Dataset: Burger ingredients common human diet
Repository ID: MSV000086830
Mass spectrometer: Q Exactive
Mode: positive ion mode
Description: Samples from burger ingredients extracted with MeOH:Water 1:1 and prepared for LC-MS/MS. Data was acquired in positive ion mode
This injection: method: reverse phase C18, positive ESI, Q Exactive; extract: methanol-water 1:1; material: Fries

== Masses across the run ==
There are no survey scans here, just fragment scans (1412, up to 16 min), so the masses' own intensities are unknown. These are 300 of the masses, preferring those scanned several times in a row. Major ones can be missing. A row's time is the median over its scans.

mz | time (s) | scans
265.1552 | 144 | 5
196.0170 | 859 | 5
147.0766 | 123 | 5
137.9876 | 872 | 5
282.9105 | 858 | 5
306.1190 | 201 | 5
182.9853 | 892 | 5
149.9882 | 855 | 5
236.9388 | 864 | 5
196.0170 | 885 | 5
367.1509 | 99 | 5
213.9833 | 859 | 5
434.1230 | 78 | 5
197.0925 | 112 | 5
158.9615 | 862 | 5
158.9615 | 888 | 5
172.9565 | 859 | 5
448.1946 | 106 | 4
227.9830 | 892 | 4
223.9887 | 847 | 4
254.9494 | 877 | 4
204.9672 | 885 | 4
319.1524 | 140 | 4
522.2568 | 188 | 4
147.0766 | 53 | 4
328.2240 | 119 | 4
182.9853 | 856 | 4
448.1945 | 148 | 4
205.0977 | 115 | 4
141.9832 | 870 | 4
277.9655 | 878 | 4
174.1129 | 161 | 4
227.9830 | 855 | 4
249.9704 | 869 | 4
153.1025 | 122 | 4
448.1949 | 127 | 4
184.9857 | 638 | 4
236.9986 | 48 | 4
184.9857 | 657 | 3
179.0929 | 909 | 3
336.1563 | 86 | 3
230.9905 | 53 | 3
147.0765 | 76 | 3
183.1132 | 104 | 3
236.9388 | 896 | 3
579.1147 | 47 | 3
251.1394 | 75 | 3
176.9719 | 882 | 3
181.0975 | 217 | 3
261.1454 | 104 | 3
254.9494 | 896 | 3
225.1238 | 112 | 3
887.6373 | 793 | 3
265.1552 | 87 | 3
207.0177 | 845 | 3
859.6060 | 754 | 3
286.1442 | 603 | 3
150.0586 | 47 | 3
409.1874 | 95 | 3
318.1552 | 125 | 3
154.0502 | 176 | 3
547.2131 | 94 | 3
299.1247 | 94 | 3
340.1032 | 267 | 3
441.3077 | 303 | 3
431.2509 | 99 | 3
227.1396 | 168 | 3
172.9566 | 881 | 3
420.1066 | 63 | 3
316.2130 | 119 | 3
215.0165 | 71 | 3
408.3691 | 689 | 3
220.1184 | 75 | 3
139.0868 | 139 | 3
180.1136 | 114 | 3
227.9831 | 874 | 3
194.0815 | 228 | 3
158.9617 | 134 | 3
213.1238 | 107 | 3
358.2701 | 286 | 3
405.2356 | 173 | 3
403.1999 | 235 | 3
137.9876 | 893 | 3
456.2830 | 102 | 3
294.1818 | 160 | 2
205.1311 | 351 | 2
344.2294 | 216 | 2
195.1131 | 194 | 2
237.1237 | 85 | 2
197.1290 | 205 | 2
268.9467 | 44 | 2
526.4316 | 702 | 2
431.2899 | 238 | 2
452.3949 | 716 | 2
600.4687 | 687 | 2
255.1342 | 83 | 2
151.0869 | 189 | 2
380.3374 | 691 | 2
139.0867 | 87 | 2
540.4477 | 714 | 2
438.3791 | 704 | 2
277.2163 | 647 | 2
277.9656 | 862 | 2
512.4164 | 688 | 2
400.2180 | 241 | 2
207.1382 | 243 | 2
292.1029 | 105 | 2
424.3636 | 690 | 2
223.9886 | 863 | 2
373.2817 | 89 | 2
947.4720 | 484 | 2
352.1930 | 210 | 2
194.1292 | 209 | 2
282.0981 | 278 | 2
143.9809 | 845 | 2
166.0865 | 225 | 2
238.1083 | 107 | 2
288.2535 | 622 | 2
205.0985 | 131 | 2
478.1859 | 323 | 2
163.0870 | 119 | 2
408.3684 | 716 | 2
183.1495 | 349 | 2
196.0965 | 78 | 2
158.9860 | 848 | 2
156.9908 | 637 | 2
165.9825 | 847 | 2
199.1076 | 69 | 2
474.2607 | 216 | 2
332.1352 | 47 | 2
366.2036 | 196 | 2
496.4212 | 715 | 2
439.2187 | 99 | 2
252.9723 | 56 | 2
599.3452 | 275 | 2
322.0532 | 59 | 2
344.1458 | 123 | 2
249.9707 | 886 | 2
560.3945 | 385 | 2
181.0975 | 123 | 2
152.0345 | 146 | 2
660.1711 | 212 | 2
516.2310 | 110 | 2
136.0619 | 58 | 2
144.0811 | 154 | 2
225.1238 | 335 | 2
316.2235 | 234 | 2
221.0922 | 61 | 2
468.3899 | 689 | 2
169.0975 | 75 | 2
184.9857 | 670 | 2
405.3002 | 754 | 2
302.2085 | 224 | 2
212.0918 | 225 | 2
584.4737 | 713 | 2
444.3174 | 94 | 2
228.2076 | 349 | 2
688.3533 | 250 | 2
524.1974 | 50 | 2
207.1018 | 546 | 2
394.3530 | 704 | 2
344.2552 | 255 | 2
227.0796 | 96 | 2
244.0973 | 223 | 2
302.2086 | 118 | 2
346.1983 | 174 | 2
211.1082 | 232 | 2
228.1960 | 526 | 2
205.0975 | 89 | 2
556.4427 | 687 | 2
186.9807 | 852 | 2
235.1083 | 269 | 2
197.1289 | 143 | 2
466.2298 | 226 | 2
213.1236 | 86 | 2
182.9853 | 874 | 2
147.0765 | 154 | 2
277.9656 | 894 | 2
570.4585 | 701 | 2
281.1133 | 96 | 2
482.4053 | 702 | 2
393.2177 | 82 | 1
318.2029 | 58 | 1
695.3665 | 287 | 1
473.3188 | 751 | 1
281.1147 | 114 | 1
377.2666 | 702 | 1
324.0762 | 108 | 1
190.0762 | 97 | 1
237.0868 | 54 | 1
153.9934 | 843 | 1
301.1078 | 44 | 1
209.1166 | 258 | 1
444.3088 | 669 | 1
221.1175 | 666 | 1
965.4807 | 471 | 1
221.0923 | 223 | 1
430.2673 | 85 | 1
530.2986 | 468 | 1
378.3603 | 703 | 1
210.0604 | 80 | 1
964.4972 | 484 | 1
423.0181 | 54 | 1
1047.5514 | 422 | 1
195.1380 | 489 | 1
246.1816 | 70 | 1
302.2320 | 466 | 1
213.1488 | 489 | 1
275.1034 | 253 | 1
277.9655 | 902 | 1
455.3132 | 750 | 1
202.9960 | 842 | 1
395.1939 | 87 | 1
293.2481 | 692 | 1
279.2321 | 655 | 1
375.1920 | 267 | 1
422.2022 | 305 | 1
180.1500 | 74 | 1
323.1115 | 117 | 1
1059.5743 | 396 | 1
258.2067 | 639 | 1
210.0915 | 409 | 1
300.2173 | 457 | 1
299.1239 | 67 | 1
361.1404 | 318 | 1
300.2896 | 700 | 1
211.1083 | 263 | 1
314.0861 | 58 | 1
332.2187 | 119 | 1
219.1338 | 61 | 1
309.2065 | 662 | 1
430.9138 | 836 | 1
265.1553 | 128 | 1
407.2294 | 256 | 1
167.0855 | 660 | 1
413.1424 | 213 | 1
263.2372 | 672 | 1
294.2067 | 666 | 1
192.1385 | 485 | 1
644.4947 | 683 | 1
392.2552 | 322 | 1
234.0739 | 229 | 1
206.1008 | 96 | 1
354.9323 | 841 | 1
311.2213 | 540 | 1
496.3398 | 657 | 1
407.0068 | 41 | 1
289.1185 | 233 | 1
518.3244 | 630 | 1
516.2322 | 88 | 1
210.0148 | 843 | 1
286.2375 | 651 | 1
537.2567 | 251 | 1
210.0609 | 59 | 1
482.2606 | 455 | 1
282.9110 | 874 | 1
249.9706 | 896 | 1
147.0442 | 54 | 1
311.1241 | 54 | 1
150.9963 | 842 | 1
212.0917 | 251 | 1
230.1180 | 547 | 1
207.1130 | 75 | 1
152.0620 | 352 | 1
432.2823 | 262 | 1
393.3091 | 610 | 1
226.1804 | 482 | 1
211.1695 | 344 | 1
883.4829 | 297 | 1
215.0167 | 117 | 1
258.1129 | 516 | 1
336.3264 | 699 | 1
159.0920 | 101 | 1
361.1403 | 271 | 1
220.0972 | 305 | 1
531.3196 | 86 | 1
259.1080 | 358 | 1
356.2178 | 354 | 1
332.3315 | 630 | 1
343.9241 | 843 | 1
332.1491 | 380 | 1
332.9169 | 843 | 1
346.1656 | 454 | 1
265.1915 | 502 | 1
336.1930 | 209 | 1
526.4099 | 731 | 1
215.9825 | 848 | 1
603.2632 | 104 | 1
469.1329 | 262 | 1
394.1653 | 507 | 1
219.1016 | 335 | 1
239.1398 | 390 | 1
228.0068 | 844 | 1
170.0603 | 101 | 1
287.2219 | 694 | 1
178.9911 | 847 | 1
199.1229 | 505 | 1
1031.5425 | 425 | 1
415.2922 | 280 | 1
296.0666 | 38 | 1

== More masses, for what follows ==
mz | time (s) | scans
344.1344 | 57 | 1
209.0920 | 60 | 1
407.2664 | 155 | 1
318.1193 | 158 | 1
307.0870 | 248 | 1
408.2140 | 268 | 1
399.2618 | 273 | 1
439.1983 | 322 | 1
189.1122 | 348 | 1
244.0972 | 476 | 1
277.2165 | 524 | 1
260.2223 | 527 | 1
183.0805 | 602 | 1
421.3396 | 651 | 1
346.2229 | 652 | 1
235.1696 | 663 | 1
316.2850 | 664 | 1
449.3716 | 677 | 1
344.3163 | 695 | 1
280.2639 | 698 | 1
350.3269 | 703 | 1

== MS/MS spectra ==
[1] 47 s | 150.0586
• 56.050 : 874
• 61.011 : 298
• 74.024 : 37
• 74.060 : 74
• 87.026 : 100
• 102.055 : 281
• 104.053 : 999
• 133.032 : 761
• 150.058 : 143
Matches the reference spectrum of Methionine. Formula C5H11NO2S, ion [M+H]+, structure CSCCC(N)C(=O)O.
Assigned peaks:
m/z 150.058 precursor
m/z 133.032 C5H9O2S+ (NH3 lost)
m/z 104.053 C4H10NS+ (CH2O2 lost)
m/z 102.055 C4H8NO2+ (CH4S lost)
m/z 87.026 C4H7S+ (CH5NO2 lost)
m/z 74.060 C3H8NO+ (C2H4OS lost)
m/z 74.024 C2H4NO2+ (C3H8S lost)
m/z 61.011 C2H5S+ (C3H7NO2 lost)
m/z 56.050 C3H6N+ (C2H6O2S lost)

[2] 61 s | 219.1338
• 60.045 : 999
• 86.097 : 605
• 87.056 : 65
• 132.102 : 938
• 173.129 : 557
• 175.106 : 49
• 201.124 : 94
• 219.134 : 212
Putatively Serylleucine (C9H18N2O4, [M+H]+): CC(C)CC(NC(=O)C(N)CO)C(=O)O No standard was run, so an isomer is possible. Belongs to Organic acids and derivatives > Carboxylic acids and derivatives.
Assigned peaks:
m/z 219.134 precursor
m/z 201.124 C9H17N2O3+ (H2O lost)
m/z 173.129 C8H17N2O2+ (CH2O2 lost)
m/z 132.102 C6H14NO2+ (C3H5NO2 lost)
m/z 87.056 C3H7N2O+
m/z 86.097 C5H12N+
m/z 60.045 C2H6NO+

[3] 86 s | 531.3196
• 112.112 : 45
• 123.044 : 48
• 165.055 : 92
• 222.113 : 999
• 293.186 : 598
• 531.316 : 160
[M+H]+ of C28H42N4O6, probably Kukoamine A, O=C(CCc1ccc(O)c(O)c1)NCCCNCCCCNCCCNC(=O)CCc1ccc(O)c(O)c1. Estimated probability 0.82. Class: Phenols.
Assigned peaks:
m/z 531.316 precursor
m/z 293.186 C16H25N2O3+ from *CCCCNCCCNC(=O)CCc1ccc(O)c(O)c1
m/z 222.113 C12H16NO3+ from *CCCNC(=O)CCc1ccc(O)c(O)c1
m/z 165.055 C9H9O3+ from *C(=O)CCc1ccc(O)c(O)c1
m/z 123.044 C7H7O2+ from *Cc1ccc(O)c(O)c1
m/z 112.112 C7H14N+
Ranked candidates for C28H42N4O6 [M+H]+:
Kukoamine A, O=C(CCc1ccc(O)c(O)c1)NCCCNCCCCNCCCNC(=O)CCc1ccc(O)c(O)c1, p=0.82
Kukoamine B, NCCCN(CCCCNCCCNC(=O)CCc1ccc(O)c(O)c1)C(=O)CCc1ccc(O)c(O)c1, p=0.14
something else, p=0.04

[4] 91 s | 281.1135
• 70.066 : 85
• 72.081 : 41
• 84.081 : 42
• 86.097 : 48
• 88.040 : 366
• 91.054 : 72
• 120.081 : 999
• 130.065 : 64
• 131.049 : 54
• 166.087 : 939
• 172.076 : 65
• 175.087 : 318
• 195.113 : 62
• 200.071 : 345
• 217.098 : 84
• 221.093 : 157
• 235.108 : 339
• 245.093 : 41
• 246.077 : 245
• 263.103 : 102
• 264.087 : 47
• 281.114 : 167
Neutral formula C13H16N2O5 ([M+H]+); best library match Asp-Phe, SMILES NC(CC(=O)O)C(=O)NC(Cc1ccccc1)C(=O)O. Compound class: Organic acids and derivatives > Carboxylic acids and derivatives.
Assigned peaks:
m/z 281.114 precursor
m/z 263.103 C13H15N2O4+ (H2O lost)
m/z 246.077 C13H12NO4+ (H2O + NH3 lost)
m/z 245.093 C13H13N2O3+ (2 H2O lost)
m/z 235.108 C12H15N2O3+ (CH2O2 lost)
m/z 221.093 C11H13N2O3+ from *C(N)C(=O)NC(Cc1ccccc1)C(=O)O
m/z 217.098 C12H13N2O2+ (CH2O2 + H2O lost)
m/z 200.071 C12H10NO2+
m/z 175.087 C10H11N2O+
m/z 172.076 C11H10NO+
m/z 166.087 C9H12NO2+ from *NC(Cc1ccccc1)C(=O)O
m/z 131.049 C9H7O+
m/z 130.065 C9H8N+
m/z 120.081 C8H10N+ phenylalanine immonium
m/z 91.054 C7H7+ benzyl/tropylium
m/z 88.040 C3H6NO2+

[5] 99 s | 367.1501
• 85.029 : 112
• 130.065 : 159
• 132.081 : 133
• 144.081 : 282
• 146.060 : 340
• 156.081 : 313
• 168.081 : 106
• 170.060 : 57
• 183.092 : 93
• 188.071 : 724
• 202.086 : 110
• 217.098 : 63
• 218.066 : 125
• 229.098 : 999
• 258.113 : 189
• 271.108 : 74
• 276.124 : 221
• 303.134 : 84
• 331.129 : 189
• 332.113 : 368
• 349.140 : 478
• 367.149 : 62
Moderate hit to 1-beta-D-Glucopyranosyl-L-tryptophan, O1C(CO)C(O)C(O)C(O)C1n1cc(CC(N)C(=O)O)c2ccccc21; C17H22N2O7 as [M+H]+. The formula is firmer than the structure.
Assigned peaks:
m/z 367.149 precursor
m/z 332.113 C17H18NO6+ (H2O + NH3 lost)
m/z 303.134 C16H19N2O4+ (CH2O2 + H2O lost)
m/z 276.124 C15H18NO4+ (C2H5NO3 lost)
m/z 258.113 C15H16NO3+
m/z 229.098 C13H13N2O2+
m/z 218.066 C8H12NO6+
m/z 202.086 C12H12NO2+
m/z 188.071 C11H10NO2+
m/z 183.092 C12H11N2+
m/z 170.060 C11H8NO+
m/z 168.081 C12H10N+
m/z 156.081 C11H10N+
m/z 146.060 C9H8NO+
m/z 144.081 C10H10N+
m/z 132.081 C9H10N+
m/z 130.065 C9H8N+
m/z 85.029 C4H5O2+

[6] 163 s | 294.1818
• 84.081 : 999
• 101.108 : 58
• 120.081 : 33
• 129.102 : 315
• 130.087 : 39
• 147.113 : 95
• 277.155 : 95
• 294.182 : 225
[M+H]+ of C15H23N3O3; a weak lead is Lysylphenylalanine, NCCCCC(N)C(=O)NC(Cc1ccccc1)C(=O)O or something close to it. Estimated probability 0.59. Class: Carboxylic acids and derivatives.
Assigned peaks:
m/z 294.182 precursor
m/z 277.155 C15H21N2O3+ (NH3 lost)
m/z 147.113 C6H15N2O2+
m/z 129.102 C6H13N2O+
m/z 101.108 C5H13N2+
m/z 84.081 C5H10N+

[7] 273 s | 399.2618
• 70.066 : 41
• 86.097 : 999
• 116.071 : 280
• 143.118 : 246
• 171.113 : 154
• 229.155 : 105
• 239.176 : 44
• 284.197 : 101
[M+H]+ of C19H34N4O5; a weak lead is Ile-Gly-Leu-Pro, CCC(C)C(N)C(=O)NCC(=O)NC(CC(C)C)C(=O)N1CCCC1C(=O)O or something close to it. Estimated probability 0.52.
Assigned peaks:
m/z 284.197 C14H26N3O3+
m/z 239.176 C13H23N2O2+
m/z 229.155 C11H21N2O3+
m/z 171.113 C8H15N2O2+
m/z 143.118 C7H15N2O+
m/z 116.071 C5H10NO2+
m/z 86.097 C5H12N+
m/z 70.066 C4H8N+

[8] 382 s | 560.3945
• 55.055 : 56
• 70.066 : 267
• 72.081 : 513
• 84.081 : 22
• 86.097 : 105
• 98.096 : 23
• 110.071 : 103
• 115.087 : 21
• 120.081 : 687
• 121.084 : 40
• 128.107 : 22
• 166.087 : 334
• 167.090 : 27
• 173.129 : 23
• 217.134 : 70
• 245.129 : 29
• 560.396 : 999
[M+H]+ of C33H53NO6; probably gamma-Chaconine, CC1CCC2C(C)C3C(CC4C5CC=C6CC(OC7OC(CO)C(O)C(O)C7O)CCC6(C)C5CCC43C)N2C1 or a near isomer. Estimated probability 0.71.
Assigned peaks:
m/z 560.396 precursor
m/z 166.087 C9H12NO2+
m/z 120.081 C8H10N+
m/z 86.097 C5H12N+
m/z 72.081 C4H10N+
m/z 70.066 C4H8N+
m/z 55.055 C4H7+
Ranked candidates for C33H53NO6 [M+H]+:
gamma-Chaconine, CC1CCC2C(C)C3C(CC4C5CC=C6CC(OC7OC(CO)C(O)C(O)C7O)CCC6(C)C5CCC43C)N2C1, p=0.46
something else, p=0.54

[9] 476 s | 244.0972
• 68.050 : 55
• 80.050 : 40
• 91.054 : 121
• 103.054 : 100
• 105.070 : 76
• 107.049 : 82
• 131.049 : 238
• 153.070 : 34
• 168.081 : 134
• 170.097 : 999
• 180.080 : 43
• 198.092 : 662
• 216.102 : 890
[M+H]+ of C14H13NO3, probably 2-(2-formylpyrrol-1-yl)-3-phenylpropanoic acid, O=Cc1cccn1C(Cc1ccccc1)C(=O)O. Estimated probability 0.71.
Assigned peaks:
m/z 216.102 C13H14NO2+ (CO lost)
m/z 198.092 C13H12NO+ (CH2O2 lost)
m/z 170.097 C12H12N+ (C2H2O3 lost)
m/z 168.081 C12H10N+ (C2H4O3 lost)
m/z 131.049 C9H7O+
m/z 107.049 C7H7O+
m/z 105.070 C8H9+
m/z 103.054 C8H7+
m/z 91.054 C7H7+ benzyl/tropylium
m/z 80.050 C5H6N+
m/z 68.050 C4H6N+
Ranked candidates for C14H13NO3 [M+H]+:
2-(2-formylpyrrol-1-yl)-3-phenylpropanoic acid, O=Cc1cccn1C(Cc1ccccc1)C(=O)O, p=0.71
O=C(O)C1=CCC2C(Cc3ccccc3)C(=O)N12, p=0.04
something else, p=0.25

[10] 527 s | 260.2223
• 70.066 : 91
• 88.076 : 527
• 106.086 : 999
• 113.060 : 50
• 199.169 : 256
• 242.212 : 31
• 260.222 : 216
[M+H]+ of C14H29NO3, probably N,N-bis(2-hydroxyethyl)decanamide, CCCCCCCCCC(=O)N(CCO)CCO. Estimated probability 0.77. Class: Fatty Acyls.
Assigned peaks:
m/z 260.222 precursor
m/z 199.169 C12H23O2+ (C2H7NO lost)
m/z 113.060 C6H9O2+
m/z 106.086 C4H12NO2+ from *N(CCO)CCO
m/z 88.076 C4H10NO+
m/z 70.066 C4H8N+
Ranked candidates for C14H29NO3 [M+H]+:
N,N-bis(2-hydroxyethyl)decanamide, CCCCCCCCCC(=O)N(CCO)CCO, p=0.77
something else, p=0.23

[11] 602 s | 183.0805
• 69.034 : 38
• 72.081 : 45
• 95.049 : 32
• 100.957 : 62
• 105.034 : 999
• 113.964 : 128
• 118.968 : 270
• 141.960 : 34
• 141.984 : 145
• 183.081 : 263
[M+H]+ of C13H10O, probably Benzophenone, O=C(c1ccccc1)c1ccccc1. Estimated probability 0.84. Class: Benzene and substituted derivatives.
Assigned peaks:
m/z 183.081 precursor
m/z 105.034 C7H5O+ benzoyl
Ranked candidates for C13H10O [M+H]+:
Benzophenone, O=C(c1ccccc1)c1ccccc1, p=0.84
1-phenylhepta-3,5-diyn-1-one, CC#CC#CCC(=O)c1ccccc1, p=0.04
something else, p=0.12

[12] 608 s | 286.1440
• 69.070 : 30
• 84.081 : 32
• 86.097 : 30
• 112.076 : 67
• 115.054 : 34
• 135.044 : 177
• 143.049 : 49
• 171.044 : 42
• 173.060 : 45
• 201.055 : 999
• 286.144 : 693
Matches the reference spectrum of Piperine. Formula C17H19NO3, ion [M+H]+, structure O=C(C=CC=Cc1ccc2c(c1)OCO2)N1CCCCC1.
Assigned peaks:
m/z 286.144 precursor
m/z 201.055 C12H9O3+ from *C(=O)C=CC=Cc1ccc2c(c1)OCO2
m/z 173.060 C11H9O2+ from *C=CC=Cc1ccc2c(c1)OCO2
m/z 171.044 C11H7O2+
m/z 143.049 C10H7O+
m/z 135.044 C8H7O2+
m/z 115.054 C9H7+
m/z 112.076 C6H10NO+ from *C(=O)N1CCCCC1
m/z 86.097 C5H12N+ from *N1CCCCC1
m/z 84.081 C5H10N+ tetrahydropyridinium (piperidine type)
m/z 69.070 C5H9+

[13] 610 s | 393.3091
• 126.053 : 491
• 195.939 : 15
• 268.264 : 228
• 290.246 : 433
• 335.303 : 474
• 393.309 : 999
[M+Na]+ of C21H42N2O3; probably Myristamidopropyl betaine, CCCCCCCCCCCCCC(=O)NCCC[N+](C)(C)CC(=O)[O-] or a near isomer. Estimated probability 0.74. Class: Carboxylic acids and derivatives.
Assigned peaks:
m/z 393.309 precursor
m/z 335.303 C19H40N2NaO+ (C2H2O2 lost)
m/z 290.246 C17H33NNaO+
m/z 268.264 C17H34NO+
m/z 126.053 C4H9NNaO2+

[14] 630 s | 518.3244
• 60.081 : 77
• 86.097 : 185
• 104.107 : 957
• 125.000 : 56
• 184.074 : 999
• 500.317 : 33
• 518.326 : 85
lysophosphatidylcholine; LPC 18:3; C26H48NO7P; [M+H]+. The chain is known only by its carbons and double bonds.
Assigned peaks:
m/z 518.326 precursor
m/z 184.074 C5H15NO4P+
m/z 125.000 C2H6O4P+
m/z 104.107 C5H14NO+
m/z 86.097 C5H12N+
m/z 60.081 C3H10N+

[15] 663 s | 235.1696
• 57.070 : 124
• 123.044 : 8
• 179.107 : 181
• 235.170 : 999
[M+H]+ of C15H22O2, probably 3,5-Ditert-butyl-4-hydroxybenzaldehyde, CC(C)(C)c1cc(C=O)cc(C(C)(C)C)c1O. Estimated probability 0.88.
Assigned peaks:
m/z 235.170 precursor
m/z 179.107 C11H15O2+ from *c1cc(C=O)cc(C(C)(C)C)c1O
m/z 123.044 C7H7O2+
m/z 57.070 C4H9+ from *C(C)(C)C
Ranked candidates for C15H22O2 [M+H]+:
3,5-Ditert-butyl-4-hydroxybenzaldehyde, CC(C)(C)c1cc(C=O)cc(C(C)(C)C)c1O, p=0.88
3,5-Di-tert-butylsalicylaldehyde, CC(C)(C)c1cc(C=O)c(O)c(C(C)(C)C)c1, p=0.06
something else, p=0.06

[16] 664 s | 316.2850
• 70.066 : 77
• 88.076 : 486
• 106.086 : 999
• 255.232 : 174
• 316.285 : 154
[M+H]+ of C18H37NO3; probably N,N-bis(2-hydroxyethyl)tetradecanamide, CCCCCCCCCCCCCC(=O)N(CCO)CCO or a near isomer. Estimated probability 0.73. Class: Fatty Acyls.
Assigned peaks:
m/z 316.285 precursor
m/z 255.232 C16H31O2+ (C2H7NO lost)
m/z 106.086 C4H12NO2+
m/z 88.076 C4H10NO+
m/z 70.066 C4H8N+

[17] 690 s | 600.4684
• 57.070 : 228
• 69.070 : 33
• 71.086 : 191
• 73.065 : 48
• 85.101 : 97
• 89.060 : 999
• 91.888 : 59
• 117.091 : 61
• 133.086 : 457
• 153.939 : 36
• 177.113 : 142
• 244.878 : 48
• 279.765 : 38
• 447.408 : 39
Putatively Polidocanol (C30H62O10, [M+NH4]+): CCCCCCCCCCCCOCCOCCOCCOCCOCCOCCOCCOCCOCCO The spectrum does not place double bonds or branches. (Organooxygen compounds).
Assigned peaks:
m/z 177.113 C8H17O4+
m/z 133.086 C6H13O3+
m/z 117.091 C6H13O2+
m/z 89.060 C4H9O2+
m/z 85.101 C6H13+
m/z 73.065 C4H9O+
m/z 71.086 C5H11+
m/z 57.070 C4H9+

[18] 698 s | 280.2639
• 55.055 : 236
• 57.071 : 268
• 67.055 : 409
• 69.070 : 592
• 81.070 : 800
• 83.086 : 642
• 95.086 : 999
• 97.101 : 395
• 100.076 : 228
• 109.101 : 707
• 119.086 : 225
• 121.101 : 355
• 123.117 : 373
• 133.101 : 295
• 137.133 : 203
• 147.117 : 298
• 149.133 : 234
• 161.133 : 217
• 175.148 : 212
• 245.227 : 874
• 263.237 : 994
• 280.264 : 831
A weak lead: FA 18:2 amide, C18H33NO, [M+H]+. Estimated probability 0.66.
Assigned peaks:
m/z 280.264 precursor
m/z 263.237 C18H31O+ (NH3 lost)
m/z 245.227 C18H29+ (H2O + NH3 lost)
m/z 149.133 C11H17+
m/z 147.117 C11H15+
m/z 137.133 C10H17+
m/z 133.101 C10H13+
m/z 123.117 C9H15+
m/z 121.101 C9H13+
m/z 119.086 C9H11+
m/z 109.101 C8H13+
m/z 100.076 C5H10NO+
m/z 97.101 C7H13+
m/z 95.086 C7H11+
m/z 83.086 C6H11+
m/z 81.070 C6H9+
m/z 69.070 C5H9+
m/z 67.055 C5H7+
m/z 57.071 C4H9+
m/z 55.055 C4H7+

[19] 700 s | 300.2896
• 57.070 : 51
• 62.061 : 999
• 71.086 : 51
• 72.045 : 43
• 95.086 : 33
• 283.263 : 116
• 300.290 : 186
C18H37NO2, seen as [M+H]+. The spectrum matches Palmitoylethanolamide, O=C(CCCCCCCCCCCCCCC)NCCO (MSI level 2). Lipid shorthand: NAE 16:0. Chain isomers are possible. (Organic acids and derivatives > Carboximidic acids and derivatives).
Assigned peaks:
m/z 300.290 precursor
m/z 283.263 C18H35O2+ (NH3 lost)
m/z 95.086 C7H11+
m/z 71.086 C5H11+
m/z 62.061 C2H8NO+
m/z 57.070 C4H9+

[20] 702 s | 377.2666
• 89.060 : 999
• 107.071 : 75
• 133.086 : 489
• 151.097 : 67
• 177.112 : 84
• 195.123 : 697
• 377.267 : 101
Likely the lipid MG 18:2 (C21H38O4, [M+Na]+). This ion alone may not settle the call. Estimated probability 0.77.
Assigned peaks:
m/z 377.267 precursor
m/z 151.097 C6H15O4+
m/z 107.071 C4H11O3+

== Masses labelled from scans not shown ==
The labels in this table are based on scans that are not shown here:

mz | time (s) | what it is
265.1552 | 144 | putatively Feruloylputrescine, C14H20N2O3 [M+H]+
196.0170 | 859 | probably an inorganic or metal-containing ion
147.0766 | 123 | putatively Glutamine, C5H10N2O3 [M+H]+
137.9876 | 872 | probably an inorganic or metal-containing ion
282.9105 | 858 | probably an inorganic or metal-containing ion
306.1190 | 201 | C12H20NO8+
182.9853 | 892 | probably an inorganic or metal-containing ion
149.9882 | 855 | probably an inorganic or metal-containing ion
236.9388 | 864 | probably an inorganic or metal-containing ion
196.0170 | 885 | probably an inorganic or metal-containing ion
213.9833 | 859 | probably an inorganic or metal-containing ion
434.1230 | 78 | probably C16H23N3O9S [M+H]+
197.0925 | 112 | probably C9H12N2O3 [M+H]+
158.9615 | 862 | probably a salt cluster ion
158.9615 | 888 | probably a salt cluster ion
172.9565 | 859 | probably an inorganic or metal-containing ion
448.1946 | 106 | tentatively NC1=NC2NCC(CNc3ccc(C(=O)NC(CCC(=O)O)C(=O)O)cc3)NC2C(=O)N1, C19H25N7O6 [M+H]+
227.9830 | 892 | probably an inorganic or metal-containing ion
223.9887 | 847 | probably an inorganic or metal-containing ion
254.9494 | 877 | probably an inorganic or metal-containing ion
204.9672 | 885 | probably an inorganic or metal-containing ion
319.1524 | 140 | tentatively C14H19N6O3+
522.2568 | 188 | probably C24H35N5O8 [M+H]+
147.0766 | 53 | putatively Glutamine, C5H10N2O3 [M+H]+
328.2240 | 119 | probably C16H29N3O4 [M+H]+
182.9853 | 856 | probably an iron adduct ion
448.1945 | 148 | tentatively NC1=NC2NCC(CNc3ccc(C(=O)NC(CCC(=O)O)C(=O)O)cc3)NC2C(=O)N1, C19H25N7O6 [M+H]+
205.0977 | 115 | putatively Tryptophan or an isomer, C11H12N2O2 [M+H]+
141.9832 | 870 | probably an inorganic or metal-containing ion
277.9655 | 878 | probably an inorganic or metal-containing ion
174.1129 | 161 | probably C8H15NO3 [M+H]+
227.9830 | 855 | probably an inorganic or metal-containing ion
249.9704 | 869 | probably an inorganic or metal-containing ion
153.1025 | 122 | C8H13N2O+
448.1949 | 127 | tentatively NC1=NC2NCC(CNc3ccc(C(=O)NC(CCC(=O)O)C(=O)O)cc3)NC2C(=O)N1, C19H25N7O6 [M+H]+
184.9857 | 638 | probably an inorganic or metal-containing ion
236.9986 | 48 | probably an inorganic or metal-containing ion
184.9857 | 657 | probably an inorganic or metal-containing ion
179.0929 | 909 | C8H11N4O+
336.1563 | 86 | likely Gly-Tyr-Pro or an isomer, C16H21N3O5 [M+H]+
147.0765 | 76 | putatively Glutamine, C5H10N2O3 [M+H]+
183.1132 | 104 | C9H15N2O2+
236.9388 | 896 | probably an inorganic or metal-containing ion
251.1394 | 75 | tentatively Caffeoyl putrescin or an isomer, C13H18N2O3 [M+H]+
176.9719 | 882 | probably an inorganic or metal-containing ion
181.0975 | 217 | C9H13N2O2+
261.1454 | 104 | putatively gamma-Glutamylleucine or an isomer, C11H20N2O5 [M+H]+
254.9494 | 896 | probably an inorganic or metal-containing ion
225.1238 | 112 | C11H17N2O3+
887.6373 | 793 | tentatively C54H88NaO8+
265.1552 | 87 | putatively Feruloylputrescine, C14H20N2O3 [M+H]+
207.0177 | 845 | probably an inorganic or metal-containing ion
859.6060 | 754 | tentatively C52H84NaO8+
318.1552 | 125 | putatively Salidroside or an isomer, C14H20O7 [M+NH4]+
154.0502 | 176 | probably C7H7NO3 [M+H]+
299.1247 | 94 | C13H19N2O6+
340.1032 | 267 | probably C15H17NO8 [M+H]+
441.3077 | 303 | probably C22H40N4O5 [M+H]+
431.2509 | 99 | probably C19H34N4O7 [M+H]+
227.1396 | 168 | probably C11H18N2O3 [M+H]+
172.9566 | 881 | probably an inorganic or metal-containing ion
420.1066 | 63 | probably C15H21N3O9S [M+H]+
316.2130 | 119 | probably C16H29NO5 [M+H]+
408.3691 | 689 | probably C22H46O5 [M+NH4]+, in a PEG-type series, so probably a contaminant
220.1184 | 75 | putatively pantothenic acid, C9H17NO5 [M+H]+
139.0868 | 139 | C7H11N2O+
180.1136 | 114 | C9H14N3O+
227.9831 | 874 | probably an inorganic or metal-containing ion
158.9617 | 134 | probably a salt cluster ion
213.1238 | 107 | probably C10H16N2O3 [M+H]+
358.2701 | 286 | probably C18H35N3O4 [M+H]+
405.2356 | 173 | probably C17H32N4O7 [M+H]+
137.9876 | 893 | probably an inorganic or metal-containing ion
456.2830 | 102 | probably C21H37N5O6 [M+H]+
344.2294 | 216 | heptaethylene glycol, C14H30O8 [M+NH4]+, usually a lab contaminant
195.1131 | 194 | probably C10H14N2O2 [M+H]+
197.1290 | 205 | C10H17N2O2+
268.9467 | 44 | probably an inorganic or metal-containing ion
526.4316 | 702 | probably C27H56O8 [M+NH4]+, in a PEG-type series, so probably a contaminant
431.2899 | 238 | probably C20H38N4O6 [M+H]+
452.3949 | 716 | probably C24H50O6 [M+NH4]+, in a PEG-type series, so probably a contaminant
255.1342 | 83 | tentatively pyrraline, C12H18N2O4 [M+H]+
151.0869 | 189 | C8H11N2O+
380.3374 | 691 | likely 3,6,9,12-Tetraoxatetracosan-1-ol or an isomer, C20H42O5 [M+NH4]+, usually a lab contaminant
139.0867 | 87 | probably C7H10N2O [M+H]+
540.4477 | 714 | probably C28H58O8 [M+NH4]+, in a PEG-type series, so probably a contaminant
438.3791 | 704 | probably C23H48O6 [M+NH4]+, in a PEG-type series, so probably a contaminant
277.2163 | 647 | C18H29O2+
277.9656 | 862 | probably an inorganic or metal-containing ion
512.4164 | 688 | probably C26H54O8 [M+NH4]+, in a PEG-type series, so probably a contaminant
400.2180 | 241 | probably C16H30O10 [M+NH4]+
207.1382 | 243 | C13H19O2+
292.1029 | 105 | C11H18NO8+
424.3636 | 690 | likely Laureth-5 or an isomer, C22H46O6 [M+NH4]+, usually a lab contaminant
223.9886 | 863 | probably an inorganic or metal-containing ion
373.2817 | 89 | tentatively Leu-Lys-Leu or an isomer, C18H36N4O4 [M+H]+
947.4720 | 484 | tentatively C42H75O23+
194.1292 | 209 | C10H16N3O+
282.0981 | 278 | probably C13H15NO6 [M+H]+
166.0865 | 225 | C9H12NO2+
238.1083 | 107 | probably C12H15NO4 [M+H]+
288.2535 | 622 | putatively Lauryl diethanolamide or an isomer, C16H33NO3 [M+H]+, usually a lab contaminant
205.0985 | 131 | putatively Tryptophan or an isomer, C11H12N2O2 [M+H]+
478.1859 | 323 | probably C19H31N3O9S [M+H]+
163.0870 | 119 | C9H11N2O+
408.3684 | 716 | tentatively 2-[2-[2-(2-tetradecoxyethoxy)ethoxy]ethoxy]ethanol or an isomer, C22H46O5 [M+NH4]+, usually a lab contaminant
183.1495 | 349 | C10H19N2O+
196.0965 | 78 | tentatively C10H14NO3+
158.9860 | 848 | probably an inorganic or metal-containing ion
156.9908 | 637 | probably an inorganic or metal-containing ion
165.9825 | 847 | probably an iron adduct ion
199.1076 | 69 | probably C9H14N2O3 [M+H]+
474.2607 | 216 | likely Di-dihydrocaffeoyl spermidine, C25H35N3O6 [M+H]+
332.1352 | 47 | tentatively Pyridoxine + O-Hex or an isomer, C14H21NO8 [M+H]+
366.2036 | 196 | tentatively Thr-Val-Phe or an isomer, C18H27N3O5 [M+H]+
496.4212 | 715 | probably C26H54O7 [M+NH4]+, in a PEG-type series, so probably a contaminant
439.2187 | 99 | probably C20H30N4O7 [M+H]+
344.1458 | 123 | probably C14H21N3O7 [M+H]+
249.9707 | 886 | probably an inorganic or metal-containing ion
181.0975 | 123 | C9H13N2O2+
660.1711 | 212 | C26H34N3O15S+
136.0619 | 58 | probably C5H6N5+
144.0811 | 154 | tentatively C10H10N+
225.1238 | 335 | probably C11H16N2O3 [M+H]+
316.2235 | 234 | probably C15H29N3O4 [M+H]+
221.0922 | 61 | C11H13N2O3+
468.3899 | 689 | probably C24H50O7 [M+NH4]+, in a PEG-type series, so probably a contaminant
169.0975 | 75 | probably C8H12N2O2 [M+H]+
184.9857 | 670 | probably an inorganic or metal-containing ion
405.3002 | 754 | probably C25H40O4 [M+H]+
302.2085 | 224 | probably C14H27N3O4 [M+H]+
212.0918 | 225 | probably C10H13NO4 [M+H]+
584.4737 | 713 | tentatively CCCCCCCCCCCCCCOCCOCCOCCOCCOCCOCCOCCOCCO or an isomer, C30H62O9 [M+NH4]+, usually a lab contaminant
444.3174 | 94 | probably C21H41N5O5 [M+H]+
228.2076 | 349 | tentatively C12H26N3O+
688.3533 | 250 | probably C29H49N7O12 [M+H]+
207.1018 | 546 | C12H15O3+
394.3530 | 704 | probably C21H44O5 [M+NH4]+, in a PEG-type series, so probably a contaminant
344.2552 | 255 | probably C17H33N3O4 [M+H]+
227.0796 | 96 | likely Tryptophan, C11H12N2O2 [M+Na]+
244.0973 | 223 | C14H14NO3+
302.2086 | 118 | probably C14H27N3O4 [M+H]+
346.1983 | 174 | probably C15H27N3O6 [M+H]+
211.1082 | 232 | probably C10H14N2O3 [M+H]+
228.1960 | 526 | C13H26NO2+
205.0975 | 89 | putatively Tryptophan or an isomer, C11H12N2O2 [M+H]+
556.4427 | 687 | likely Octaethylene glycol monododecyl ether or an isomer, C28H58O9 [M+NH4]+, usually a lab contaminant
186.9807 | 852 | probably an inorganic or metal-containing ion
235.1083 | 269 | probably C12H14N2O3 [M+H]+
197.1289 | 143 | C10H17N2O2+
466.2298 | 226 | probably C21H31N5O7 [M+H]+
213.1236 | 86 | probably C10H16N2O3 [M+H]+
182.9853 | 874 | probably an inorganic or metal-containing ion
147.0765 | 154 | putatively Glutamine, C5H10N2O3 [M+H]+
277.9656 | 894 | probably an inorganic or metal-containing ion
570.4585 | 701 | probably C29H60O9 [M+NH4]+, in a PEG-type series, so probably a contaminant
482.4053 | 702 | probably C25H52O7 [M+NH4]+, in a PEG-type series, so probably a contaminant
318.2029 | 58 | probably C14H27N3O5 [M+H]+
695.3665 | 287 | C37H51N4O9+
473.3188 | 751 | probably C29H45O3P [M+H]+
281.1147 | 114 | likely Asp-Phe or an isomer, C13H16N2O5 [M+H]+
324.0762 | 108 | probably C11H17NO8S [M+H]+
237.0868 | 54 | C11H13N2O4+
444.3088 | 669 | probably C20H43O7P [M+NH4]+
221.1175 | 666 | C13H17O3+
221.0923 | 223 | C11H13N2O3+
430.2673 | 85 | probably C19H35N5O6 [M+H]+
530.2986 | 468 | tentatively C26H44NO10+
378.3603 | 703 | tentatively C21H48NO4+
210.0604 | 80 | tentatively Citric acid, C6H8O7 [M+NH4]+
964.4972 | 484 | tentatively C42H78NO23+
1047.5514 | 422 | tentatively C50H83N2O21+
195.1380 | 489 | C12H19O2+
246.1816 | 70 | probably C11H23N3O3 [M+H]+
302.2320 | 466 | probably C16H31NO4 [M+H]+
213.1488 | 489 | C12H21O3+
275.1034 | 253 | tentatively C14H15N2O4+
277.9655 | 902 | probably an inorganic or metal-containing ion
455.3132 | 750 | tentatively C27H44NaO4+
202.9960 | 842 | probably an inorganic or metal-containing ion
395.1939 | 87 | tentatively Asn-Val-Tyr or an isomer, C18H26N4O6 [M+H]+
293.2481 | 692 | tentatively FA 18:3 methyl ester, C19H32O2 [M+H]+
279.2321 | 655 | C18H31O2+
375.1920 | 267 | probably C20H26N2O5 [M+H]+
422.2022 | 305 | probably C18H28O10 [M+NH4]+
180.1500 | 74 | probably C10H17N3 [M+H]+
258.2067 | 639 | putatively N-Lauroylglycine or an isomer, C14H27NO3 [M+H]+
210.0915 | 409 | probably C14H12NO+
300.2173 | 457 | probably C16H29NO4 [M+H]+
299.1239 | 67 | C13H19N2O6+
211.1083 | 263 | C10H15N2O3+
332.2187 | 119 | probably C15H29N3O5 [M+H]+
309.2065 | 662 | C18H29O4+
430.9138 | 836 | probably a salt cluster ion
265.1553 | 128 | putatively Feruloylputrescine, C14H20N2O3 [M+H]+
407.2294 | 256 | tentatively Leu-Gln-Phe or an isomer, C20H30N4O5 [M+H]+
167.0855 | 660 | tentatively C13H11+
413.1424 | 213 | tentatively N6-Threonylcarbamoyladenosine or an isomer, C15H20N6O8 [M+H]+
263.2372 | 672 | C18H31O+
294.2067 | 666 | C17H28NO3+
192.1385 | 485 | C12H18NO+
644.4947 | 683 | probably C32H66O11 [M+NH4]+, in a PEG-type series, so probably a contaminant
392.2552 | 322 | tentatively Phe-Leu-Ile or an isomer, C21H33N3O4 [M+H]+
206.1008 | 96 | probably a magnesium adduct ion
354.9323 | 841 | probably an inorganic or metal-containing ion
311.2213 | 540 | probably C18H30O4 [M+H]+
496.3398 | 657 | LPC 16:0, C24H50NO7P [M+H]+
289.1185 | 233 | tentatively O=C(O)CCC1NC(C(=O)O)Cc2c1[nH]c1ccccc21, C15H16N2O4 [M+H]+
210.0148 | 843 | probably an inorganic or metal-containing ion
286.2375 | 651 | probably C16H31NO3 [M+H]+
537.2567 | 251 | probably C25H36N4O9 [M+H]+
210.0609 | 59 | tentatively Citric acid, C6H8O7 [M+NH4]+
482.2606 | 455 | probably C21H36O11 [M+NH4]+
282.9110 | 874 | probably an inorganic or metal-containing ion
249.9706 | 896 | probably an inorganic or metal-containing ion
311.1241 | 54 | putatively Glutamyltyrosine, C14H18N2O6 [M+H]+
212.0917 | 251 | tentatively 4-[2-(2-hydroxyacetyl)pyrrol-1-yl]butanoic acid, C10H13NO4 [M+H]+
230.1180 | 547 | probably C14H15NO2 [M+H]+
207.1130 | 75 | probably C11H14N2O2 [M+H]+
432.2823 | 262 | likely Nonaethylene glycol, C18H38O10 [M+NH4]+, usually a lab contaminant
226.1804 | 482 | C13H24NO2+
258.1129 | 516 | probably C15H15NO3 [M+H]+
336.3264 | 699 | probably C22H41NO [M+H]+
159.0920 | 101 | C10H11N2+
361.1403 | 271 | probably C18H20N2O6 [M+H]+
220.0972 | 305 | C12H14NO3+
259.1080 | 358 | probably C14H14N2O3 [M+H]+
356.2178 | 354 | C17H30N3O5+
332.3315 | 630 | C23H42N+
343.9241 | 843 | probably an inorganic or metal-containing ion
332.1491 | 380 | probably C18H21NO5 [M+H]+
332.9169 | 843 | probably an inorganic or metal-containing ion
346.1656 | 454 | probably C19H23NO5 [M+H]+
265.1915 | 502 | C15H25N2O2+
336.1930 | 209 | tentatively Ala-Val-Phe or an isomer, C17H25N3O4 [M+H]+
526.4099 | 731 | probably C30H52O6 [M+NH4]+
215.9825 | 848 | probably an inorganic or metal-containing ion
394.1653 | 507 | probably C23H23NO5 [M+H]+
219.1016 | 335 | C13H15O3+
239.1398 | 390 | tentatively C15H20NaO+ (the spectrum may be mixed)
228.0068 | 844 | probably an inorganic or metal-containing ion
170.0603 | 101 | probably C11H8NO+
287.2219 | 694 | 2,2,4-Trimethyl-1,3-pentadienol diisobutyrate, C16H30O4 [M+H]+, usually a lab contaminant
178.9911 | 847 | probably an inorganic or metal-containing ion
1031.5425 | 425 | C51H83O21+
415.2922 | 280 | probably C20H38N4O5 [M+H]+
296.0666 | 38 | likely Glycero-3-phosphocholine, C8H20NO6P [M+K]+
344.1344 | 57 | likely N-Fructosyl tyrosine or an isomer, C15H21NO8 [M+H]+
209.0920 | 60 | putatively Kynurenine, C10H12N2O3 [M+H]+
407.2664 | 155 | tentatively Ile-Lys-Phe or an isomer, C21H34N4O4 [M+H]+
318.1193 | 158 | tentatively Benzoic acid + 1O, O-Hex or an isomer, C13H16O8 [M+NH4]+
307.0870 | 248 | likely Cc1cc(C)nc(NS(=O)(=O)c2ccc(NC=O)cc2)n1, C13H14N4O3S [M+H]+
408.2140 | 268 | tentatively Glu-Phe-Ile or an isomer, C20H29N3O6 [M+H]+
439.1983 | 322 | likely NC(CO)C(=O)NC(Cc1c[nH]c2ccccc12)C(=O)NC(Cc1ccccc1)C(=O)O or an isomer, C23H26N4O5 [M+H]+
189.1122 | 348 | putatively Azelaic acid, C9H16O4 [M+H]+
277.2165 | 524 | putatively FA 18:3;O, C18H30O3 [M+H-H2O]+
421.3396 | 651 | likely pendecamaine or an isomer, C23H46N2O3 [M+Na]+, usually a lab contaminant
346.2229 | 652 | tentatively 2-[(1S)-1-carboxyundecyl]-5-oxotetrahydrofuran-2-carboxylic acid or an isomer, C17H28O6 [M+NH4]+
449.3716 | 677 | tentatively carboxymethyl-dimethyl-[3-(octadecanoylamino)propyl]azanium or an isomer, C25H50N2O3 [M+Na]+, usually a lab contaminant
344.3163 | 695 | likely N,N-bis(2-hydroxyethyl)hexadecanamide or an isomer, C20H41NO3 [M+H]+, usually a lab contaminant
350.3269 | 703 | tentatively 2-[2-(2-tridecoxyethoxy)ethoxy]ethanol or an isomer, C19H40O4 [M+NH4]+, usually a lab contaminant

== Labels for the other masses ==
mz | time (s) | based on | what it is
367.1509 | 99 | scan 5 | tentatively 1-beta-D-Glucopyranosyl-L-tryptophan or an isomer, C17H22N2O7 [M+H]+
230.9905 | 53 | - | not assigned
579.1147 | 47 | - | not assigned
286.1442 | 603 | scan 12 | putatively Piperine, C17H19NO3 [M+H]+
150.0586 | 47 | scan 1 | putatively Methionine, C5H11NO2S [M+H]+
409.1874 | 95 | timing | probably [2M+H]+ of the molecule that gives 227.0796 (likely Tryptophan)
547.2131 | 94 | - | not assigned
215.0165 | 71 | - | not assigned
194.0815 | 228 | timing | probably [M+H-NH3]+ of the molecule that gives 211.1082 (C10H14N2O3)
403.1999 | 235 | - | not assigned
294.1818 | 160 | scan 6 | tentatively Lysylphenylalanine or an isomer, C15H23N3O3 [M+H]+
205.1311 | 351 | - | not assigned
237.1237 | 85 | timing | probably [M+H-H2O]+ of the molecule that gives 255.1342 (tentatively pyrraline)
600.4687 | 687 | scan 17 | putatively Polidocanol or an isomer, C30H62O10 [M+NH4]+, usually a lab contaminant
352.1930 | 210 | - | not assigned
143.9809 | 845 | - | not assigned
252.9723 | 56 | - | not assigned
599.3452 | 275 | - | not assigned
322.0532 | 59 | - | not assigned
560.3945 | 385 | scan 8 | likely gamma-Chaconine or an isomer, C33H53NO6 [M+H]+
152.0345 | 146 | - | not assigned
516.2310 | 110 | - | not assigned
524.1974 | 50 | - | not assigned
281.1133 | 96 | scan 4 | putatively Asp-Phe, C13H16N2O5 [M+H]+
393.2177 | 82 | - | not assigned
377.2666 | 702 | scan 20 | likely MG 18:2, C21H38O4 [M+Na]+
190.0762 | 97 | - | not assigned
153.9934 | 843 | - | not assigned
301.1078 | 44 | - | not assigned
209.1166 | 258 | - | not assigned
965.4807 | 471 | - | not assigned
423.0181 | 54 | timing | probably [2M+K]+ of the molecule that gives 210.0609 (tentatively Citric acid)
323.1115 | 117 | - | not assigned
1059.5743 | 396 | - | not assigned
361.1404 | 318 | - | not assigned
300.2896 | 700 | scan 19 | putatively Palmitoylethanolamide or an isomer, C18H37NO2 [M+H]+
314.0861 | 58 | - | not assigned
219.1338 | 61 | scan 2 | putatively Serylleucine or an isomer, C9H18N2O4 [M+H]+
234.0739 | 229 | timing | probably [M+Na]+ of the molecule that gives 212.0918 (C10H13NO4)
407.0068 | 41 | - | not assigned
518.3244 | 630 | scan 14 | LPC 18:3, C26H48NO7P [M+H]+
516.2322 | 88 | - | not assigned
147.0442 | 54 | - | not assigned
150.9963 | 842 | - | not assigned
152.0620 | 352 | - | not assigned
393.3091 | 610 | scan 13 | likely Myristamidopropyl betaine or an isomer, C21H42N2O3 [M+Na]+, usually a lab contaminant
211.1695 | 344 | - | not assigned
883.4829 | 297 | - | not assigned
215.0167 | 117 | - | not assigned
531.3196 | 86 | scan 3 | likely Kukoamine A, C28H42N4O6 [M+H]+
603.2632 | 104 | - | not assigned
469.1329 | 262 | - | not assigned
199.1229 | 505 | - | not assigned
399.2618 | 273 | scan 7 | tentatively Ile-Gly-Leu-Pro or an isomer, C19H34N4O5 [M+H]+
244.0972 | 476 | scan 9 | likely 2-(2-formylpyrrol-1-yl)-3-phenylpropanoic acid, C14H13NO3 [M+H]+
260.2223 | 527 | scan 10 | likely N,N-bis(2-hydroxyethyl)decanamide, C14H29NO3 [M+H]+, usually a lab contaminant
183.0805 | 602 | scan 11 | likely Benzophenone, C13H10O [M+H]+, usually a lab contaminant
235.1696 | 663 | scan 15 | likely 3,5-Ditert-butyl-4-hydroxybenzaldehyde, C15H22O2 [M+H]+, usually a lab contaminant
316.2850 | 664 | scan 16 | likely N,N-bis(2-hydroxyethyl)tetradecanamide or an isomer, C18H37NO3 [M+H]+, usually a lab contaminant
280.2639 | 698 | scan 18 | tentatively FA 18:2 amide, C18H33NO [M+H]+

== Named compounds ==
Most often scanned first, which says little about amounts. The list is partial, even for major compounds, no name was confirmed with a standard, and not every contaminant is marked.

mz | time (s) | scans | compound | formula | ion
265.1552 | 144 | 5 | putatively Feruloylputrescine | C14H20N2O3 | [M+H]+
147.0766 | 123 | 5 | putatively Glutamine | C5H10N2O3 | [M+H]+
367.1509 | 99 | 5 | tentatively 1-beta-D-Glucopyranosyl-L-tryptophan or an isomer | C17H22N2O7 | [M+H]+
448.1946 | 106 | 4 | tentatively NC1=NC2NCC(CNc3ccc(C(=O)NC(CCC(=O)O)C(=O)O)cc3)NC2C(=O)N1 | C19H25N7O6 | [M+H]+
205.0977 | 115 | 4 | putatively Tryptophan or an isomer | C11H12N2O2 | [M+H]+
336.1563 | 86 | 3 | likely Gly-Tyr-Pro or an isomer | C16H21N3O5 | [M+H]+
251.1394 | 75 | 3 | tentatively Caffeoyl putrescin or an isomer | C13H18N2O3 | [M+H]+
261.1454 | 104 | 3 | putatively gamma-Glutamylleucine or an isomer | C11H20N2O5 | [M+H]+
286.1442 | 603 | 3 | putatively Piperine | C17H19NO3 | [M+H]+
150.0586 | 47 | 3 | putatively Methionine | C5H11NO2S | [M+H]+
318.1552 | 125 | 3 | putatively Salidroside or an isomer | C14H20O7 | [M+NH4]+
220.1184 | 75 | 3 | putatively pantothenic acid | C9H17NO5 | [M+H]+
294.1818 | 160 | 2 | tentatively Lysylphenylalanine or an isomer | C15H23N3O3 | [M+H]+
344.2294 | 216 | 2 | heptaethylene glycol, usually a lab contaminant | C14H30O8 | [M+NH4]+
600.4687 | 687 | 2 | putatively Polidocanol or an isomer, usually a lab contaminant | C30H62O10 | [M+NH4]+
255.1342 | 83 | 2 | tentatively pyrraline | C12H18N2O4 | [M+H]+
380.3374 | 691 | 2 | likely 3,6,9,12-Tetraoxatetracosan-1-ol or an isomer, usually a lab contaminant | C20H42O5 | [M+NH4]+
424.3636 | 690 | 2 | likely Laureth-5 or an isomer, usually a lab contaminant | C22H46O6 | [M+NH4]+
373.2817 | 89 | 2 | tentatively Leu-Lys-Leu or an isomer | C18H36N4O4 | [M+H]+
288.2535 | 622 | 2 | putatively Lauryl diethanolamide or an isomer, usually a lab contaminant | C16H33NO3 | [M+H]+
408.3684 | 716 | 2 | tentatively 2-[2-[2-(2-tetradecoxyethoxy)ethoxy]ethoxy]ethanol or an isomer, usually a lab contaminant | C22H46O5 | [M+NH4]+
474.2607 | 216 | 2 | likely Di-dihydrocaffeoyl spermidine | C25H35N3O6 | [M+H]+
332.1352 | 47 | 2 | tentatively Pyridoxine + O-Hex or an isomer | C14H21NO8 | [M+H]+
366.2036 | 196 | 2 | tentatively Thr-Val-Phe or an isomer | C18H27N3O5 | [M+H]+
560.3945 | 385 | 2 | likely gamma-Chaconine or an isomer | C33H53NO6 | [M+H]+
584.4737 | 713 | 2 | tentatively CCCCCCCCCCCCCCOCCOCCOCCOCCOCCOCCOCCOCCO or an isomer, usually a lab contaminant | C30H62O9 | [M+NH4]+
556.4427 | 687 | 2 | likely Octaethylene glycol monododecyl ether or an isomer, usually a lab contaminant | C28H58O9 | [M+NH4]+
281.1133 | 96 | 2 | putatively Asp-Phe | C13H16N2O5 | [M+H]+
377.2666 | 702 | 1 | likely MG 18:2 | C21H38O4 | [M+Na]+
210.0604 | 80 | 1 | tentatively Citric acid | C6H8O7 | [M+NH4]+
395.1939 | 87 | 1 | tentatively Asn-Val-Tyr or an isomer | C18H26N4O6 | [M+H]+
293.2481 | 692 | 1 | tentatively FA 18:3 methyl ester | C19H32O2 | [M+H]+
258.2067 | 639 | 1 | putatively N-Lauroylglycine or an isomer | C14H27NO3 | [M+H]+
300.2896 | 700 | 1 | putatively Palmitoylethanolamide or an isomer | C18H37NO2 | [M+H]+
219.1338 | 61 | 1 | putatively Serylleucine or an isomer | C9H18N2O4 | [M+H]+
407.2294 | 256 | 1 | tentatively Leu-Gln-Phe or an isomer | C20H30N4O5 | [M+H]+
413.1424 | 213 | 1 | tentatively N6-Threonylcarbamoyladenosine or an isomer | C15H20N6O8 | [M+H]+
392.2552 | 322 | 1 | tentatively Phe-Leu-Ile or an isomer | C21H33N3O4 | [M+H]+
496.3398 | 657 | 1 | LPC 16:0 | C24H50NO7P | [M+H]+
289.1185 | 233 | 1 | tentatively O=C(O)CCC1NC(C(=O)O)Cc2c1[nH]c1ccccc21 | C15H16N2O4 | [M+H]+
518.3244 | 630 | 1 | LPC 18:3 | C26H48NO7P | [M+H]+
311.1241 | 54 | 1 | putatively Glutamyltyrosine | C14H18N2O6 | [M+H]+
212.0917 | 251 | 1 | tentatively 4-[2-(2-hydroxyacetyl)pyrrol-1-yl]butanoic acid | C10H13NO4 | [M+H]+
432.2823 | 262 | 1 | likely Nonaethylene glycol, usually a lab contaminant | C18H38O10 | [M+NH4]+
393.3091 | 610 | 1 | likely Myristamidopropyl betaine or an isomer, usually a lab contaminant | C21H42N2O3 | [M+Na]+
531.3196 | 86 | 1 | likely Kukoamine A | C28H42N4O6 | [M+H]+
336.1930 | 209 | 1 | tentatively Ala-Val-Phe or an isomer | C17H25N3O4 | [M+H]+
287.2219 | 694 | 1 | 2,2,4-Trimethyl-1,3-pentadienol diisobutyrate, usually a lab contaminant | C16H30O4 | [M+H]+
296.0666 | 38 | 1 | likely Glycero-3-phosphocholine | C8H20NO6P | [M+K]+
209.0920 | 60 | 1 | putatively Kynurenine | C10H12N2O3 | [M+H]+
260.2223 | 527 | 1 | likely N,N-bis(2-hydroxyethyl)decanamide, usually a lab contaminant | C14H29NO3 | [M+H]+
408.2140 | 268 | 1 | tentatively Glu-Phe-Ile or an isomer | C20H29N3O6 | [M+H]+
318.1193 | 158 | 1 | tentatively Benzoic acid + 1O, O-Hex or an isomer | C13H16O8 | [M+NH4]+
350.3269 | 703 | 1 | tentatively 2-[2-(2-tridecoxyethoxy)ethoxy]ethanol or an isomer, usually a lab contaminant | C19H40O4 | [M+NH4]+
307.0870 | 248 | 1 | likely Cc1cc(C)nc(NS(=O)(=O)c2ccc(NC=O)cc2)n1 | C13H14N4O3S | [M+H]+
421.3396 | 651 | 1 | likely pendecamaine or an isomer, usually a lab contaminant | C23H46N2O3 | [M+Na]+
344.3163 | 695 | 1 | likely N,N-bis(2-hydroxyethyl)hexadecanamide or an isomer, usually a lab contaminant | C20H41NO3 | [M+H]+
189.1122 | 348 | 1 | putatively Azelaic acid | C9H16O4 | [M+H]+
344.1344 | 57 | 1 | likely N-Fructosyl tyrosine or an isomer | C15H21NO8 | [M+H]+
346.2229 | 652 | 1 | tentatively 2-[(1S)-1-carboxyundecyl]-5-oxotetrahydrofuran-2-carboxylic acid or an isomer | C17H28O6 | [M+NH4]+
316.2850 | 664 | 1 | likely N,N-bis(2-hydroxyethyl)tetradecanamide or an isomer, usually a lab contaminant | C18H37NO3 | [M+H]+
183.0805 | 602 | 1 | likely Benzophenone, usually a lab contaminant | C13H10O | [M+H]+
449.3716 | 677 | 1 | tentatively carboxymethyl-dimethyl-[3-(octadecanoylamino)propyl]azanium or an isomer, usually a lab contaminant | C25H50N2O3 | [M+Na]+
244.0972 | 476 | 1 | likely 2-(2-formylpyrrol-1-yl)-3-phenylpropanoic acid | C14H13NO3 | [M+H]+
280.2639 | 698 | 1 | tentatively FA 18:2 amide | C18H33NO | [M+H]+
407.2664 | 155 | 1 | tentatively Ile-Lys-Phe or an isomer | C21H34N4O4 | [M+H]+
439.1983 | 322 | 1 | likely NC(CO)C(=O)NC(Cc1c[nH]c2ccccc12)C(=O)NC(Cc1ccccc1)C(=O)O or an isomer | C23H26N4O5 | [M+H]+
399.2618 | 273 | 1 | tentatively Ile-Gly-Leu-Pro or an isomer | C19H34N4O5 | [M+H]+
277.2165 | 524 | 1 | putatively FA 18:3;O | C18H30O3 | [M+H-H2O]+
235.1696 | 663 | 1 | likely 3,5-Ditert-butyl-4-hydroxybenzaldehyde, usually a lab contaminant | C15H22O2 | [M+H]+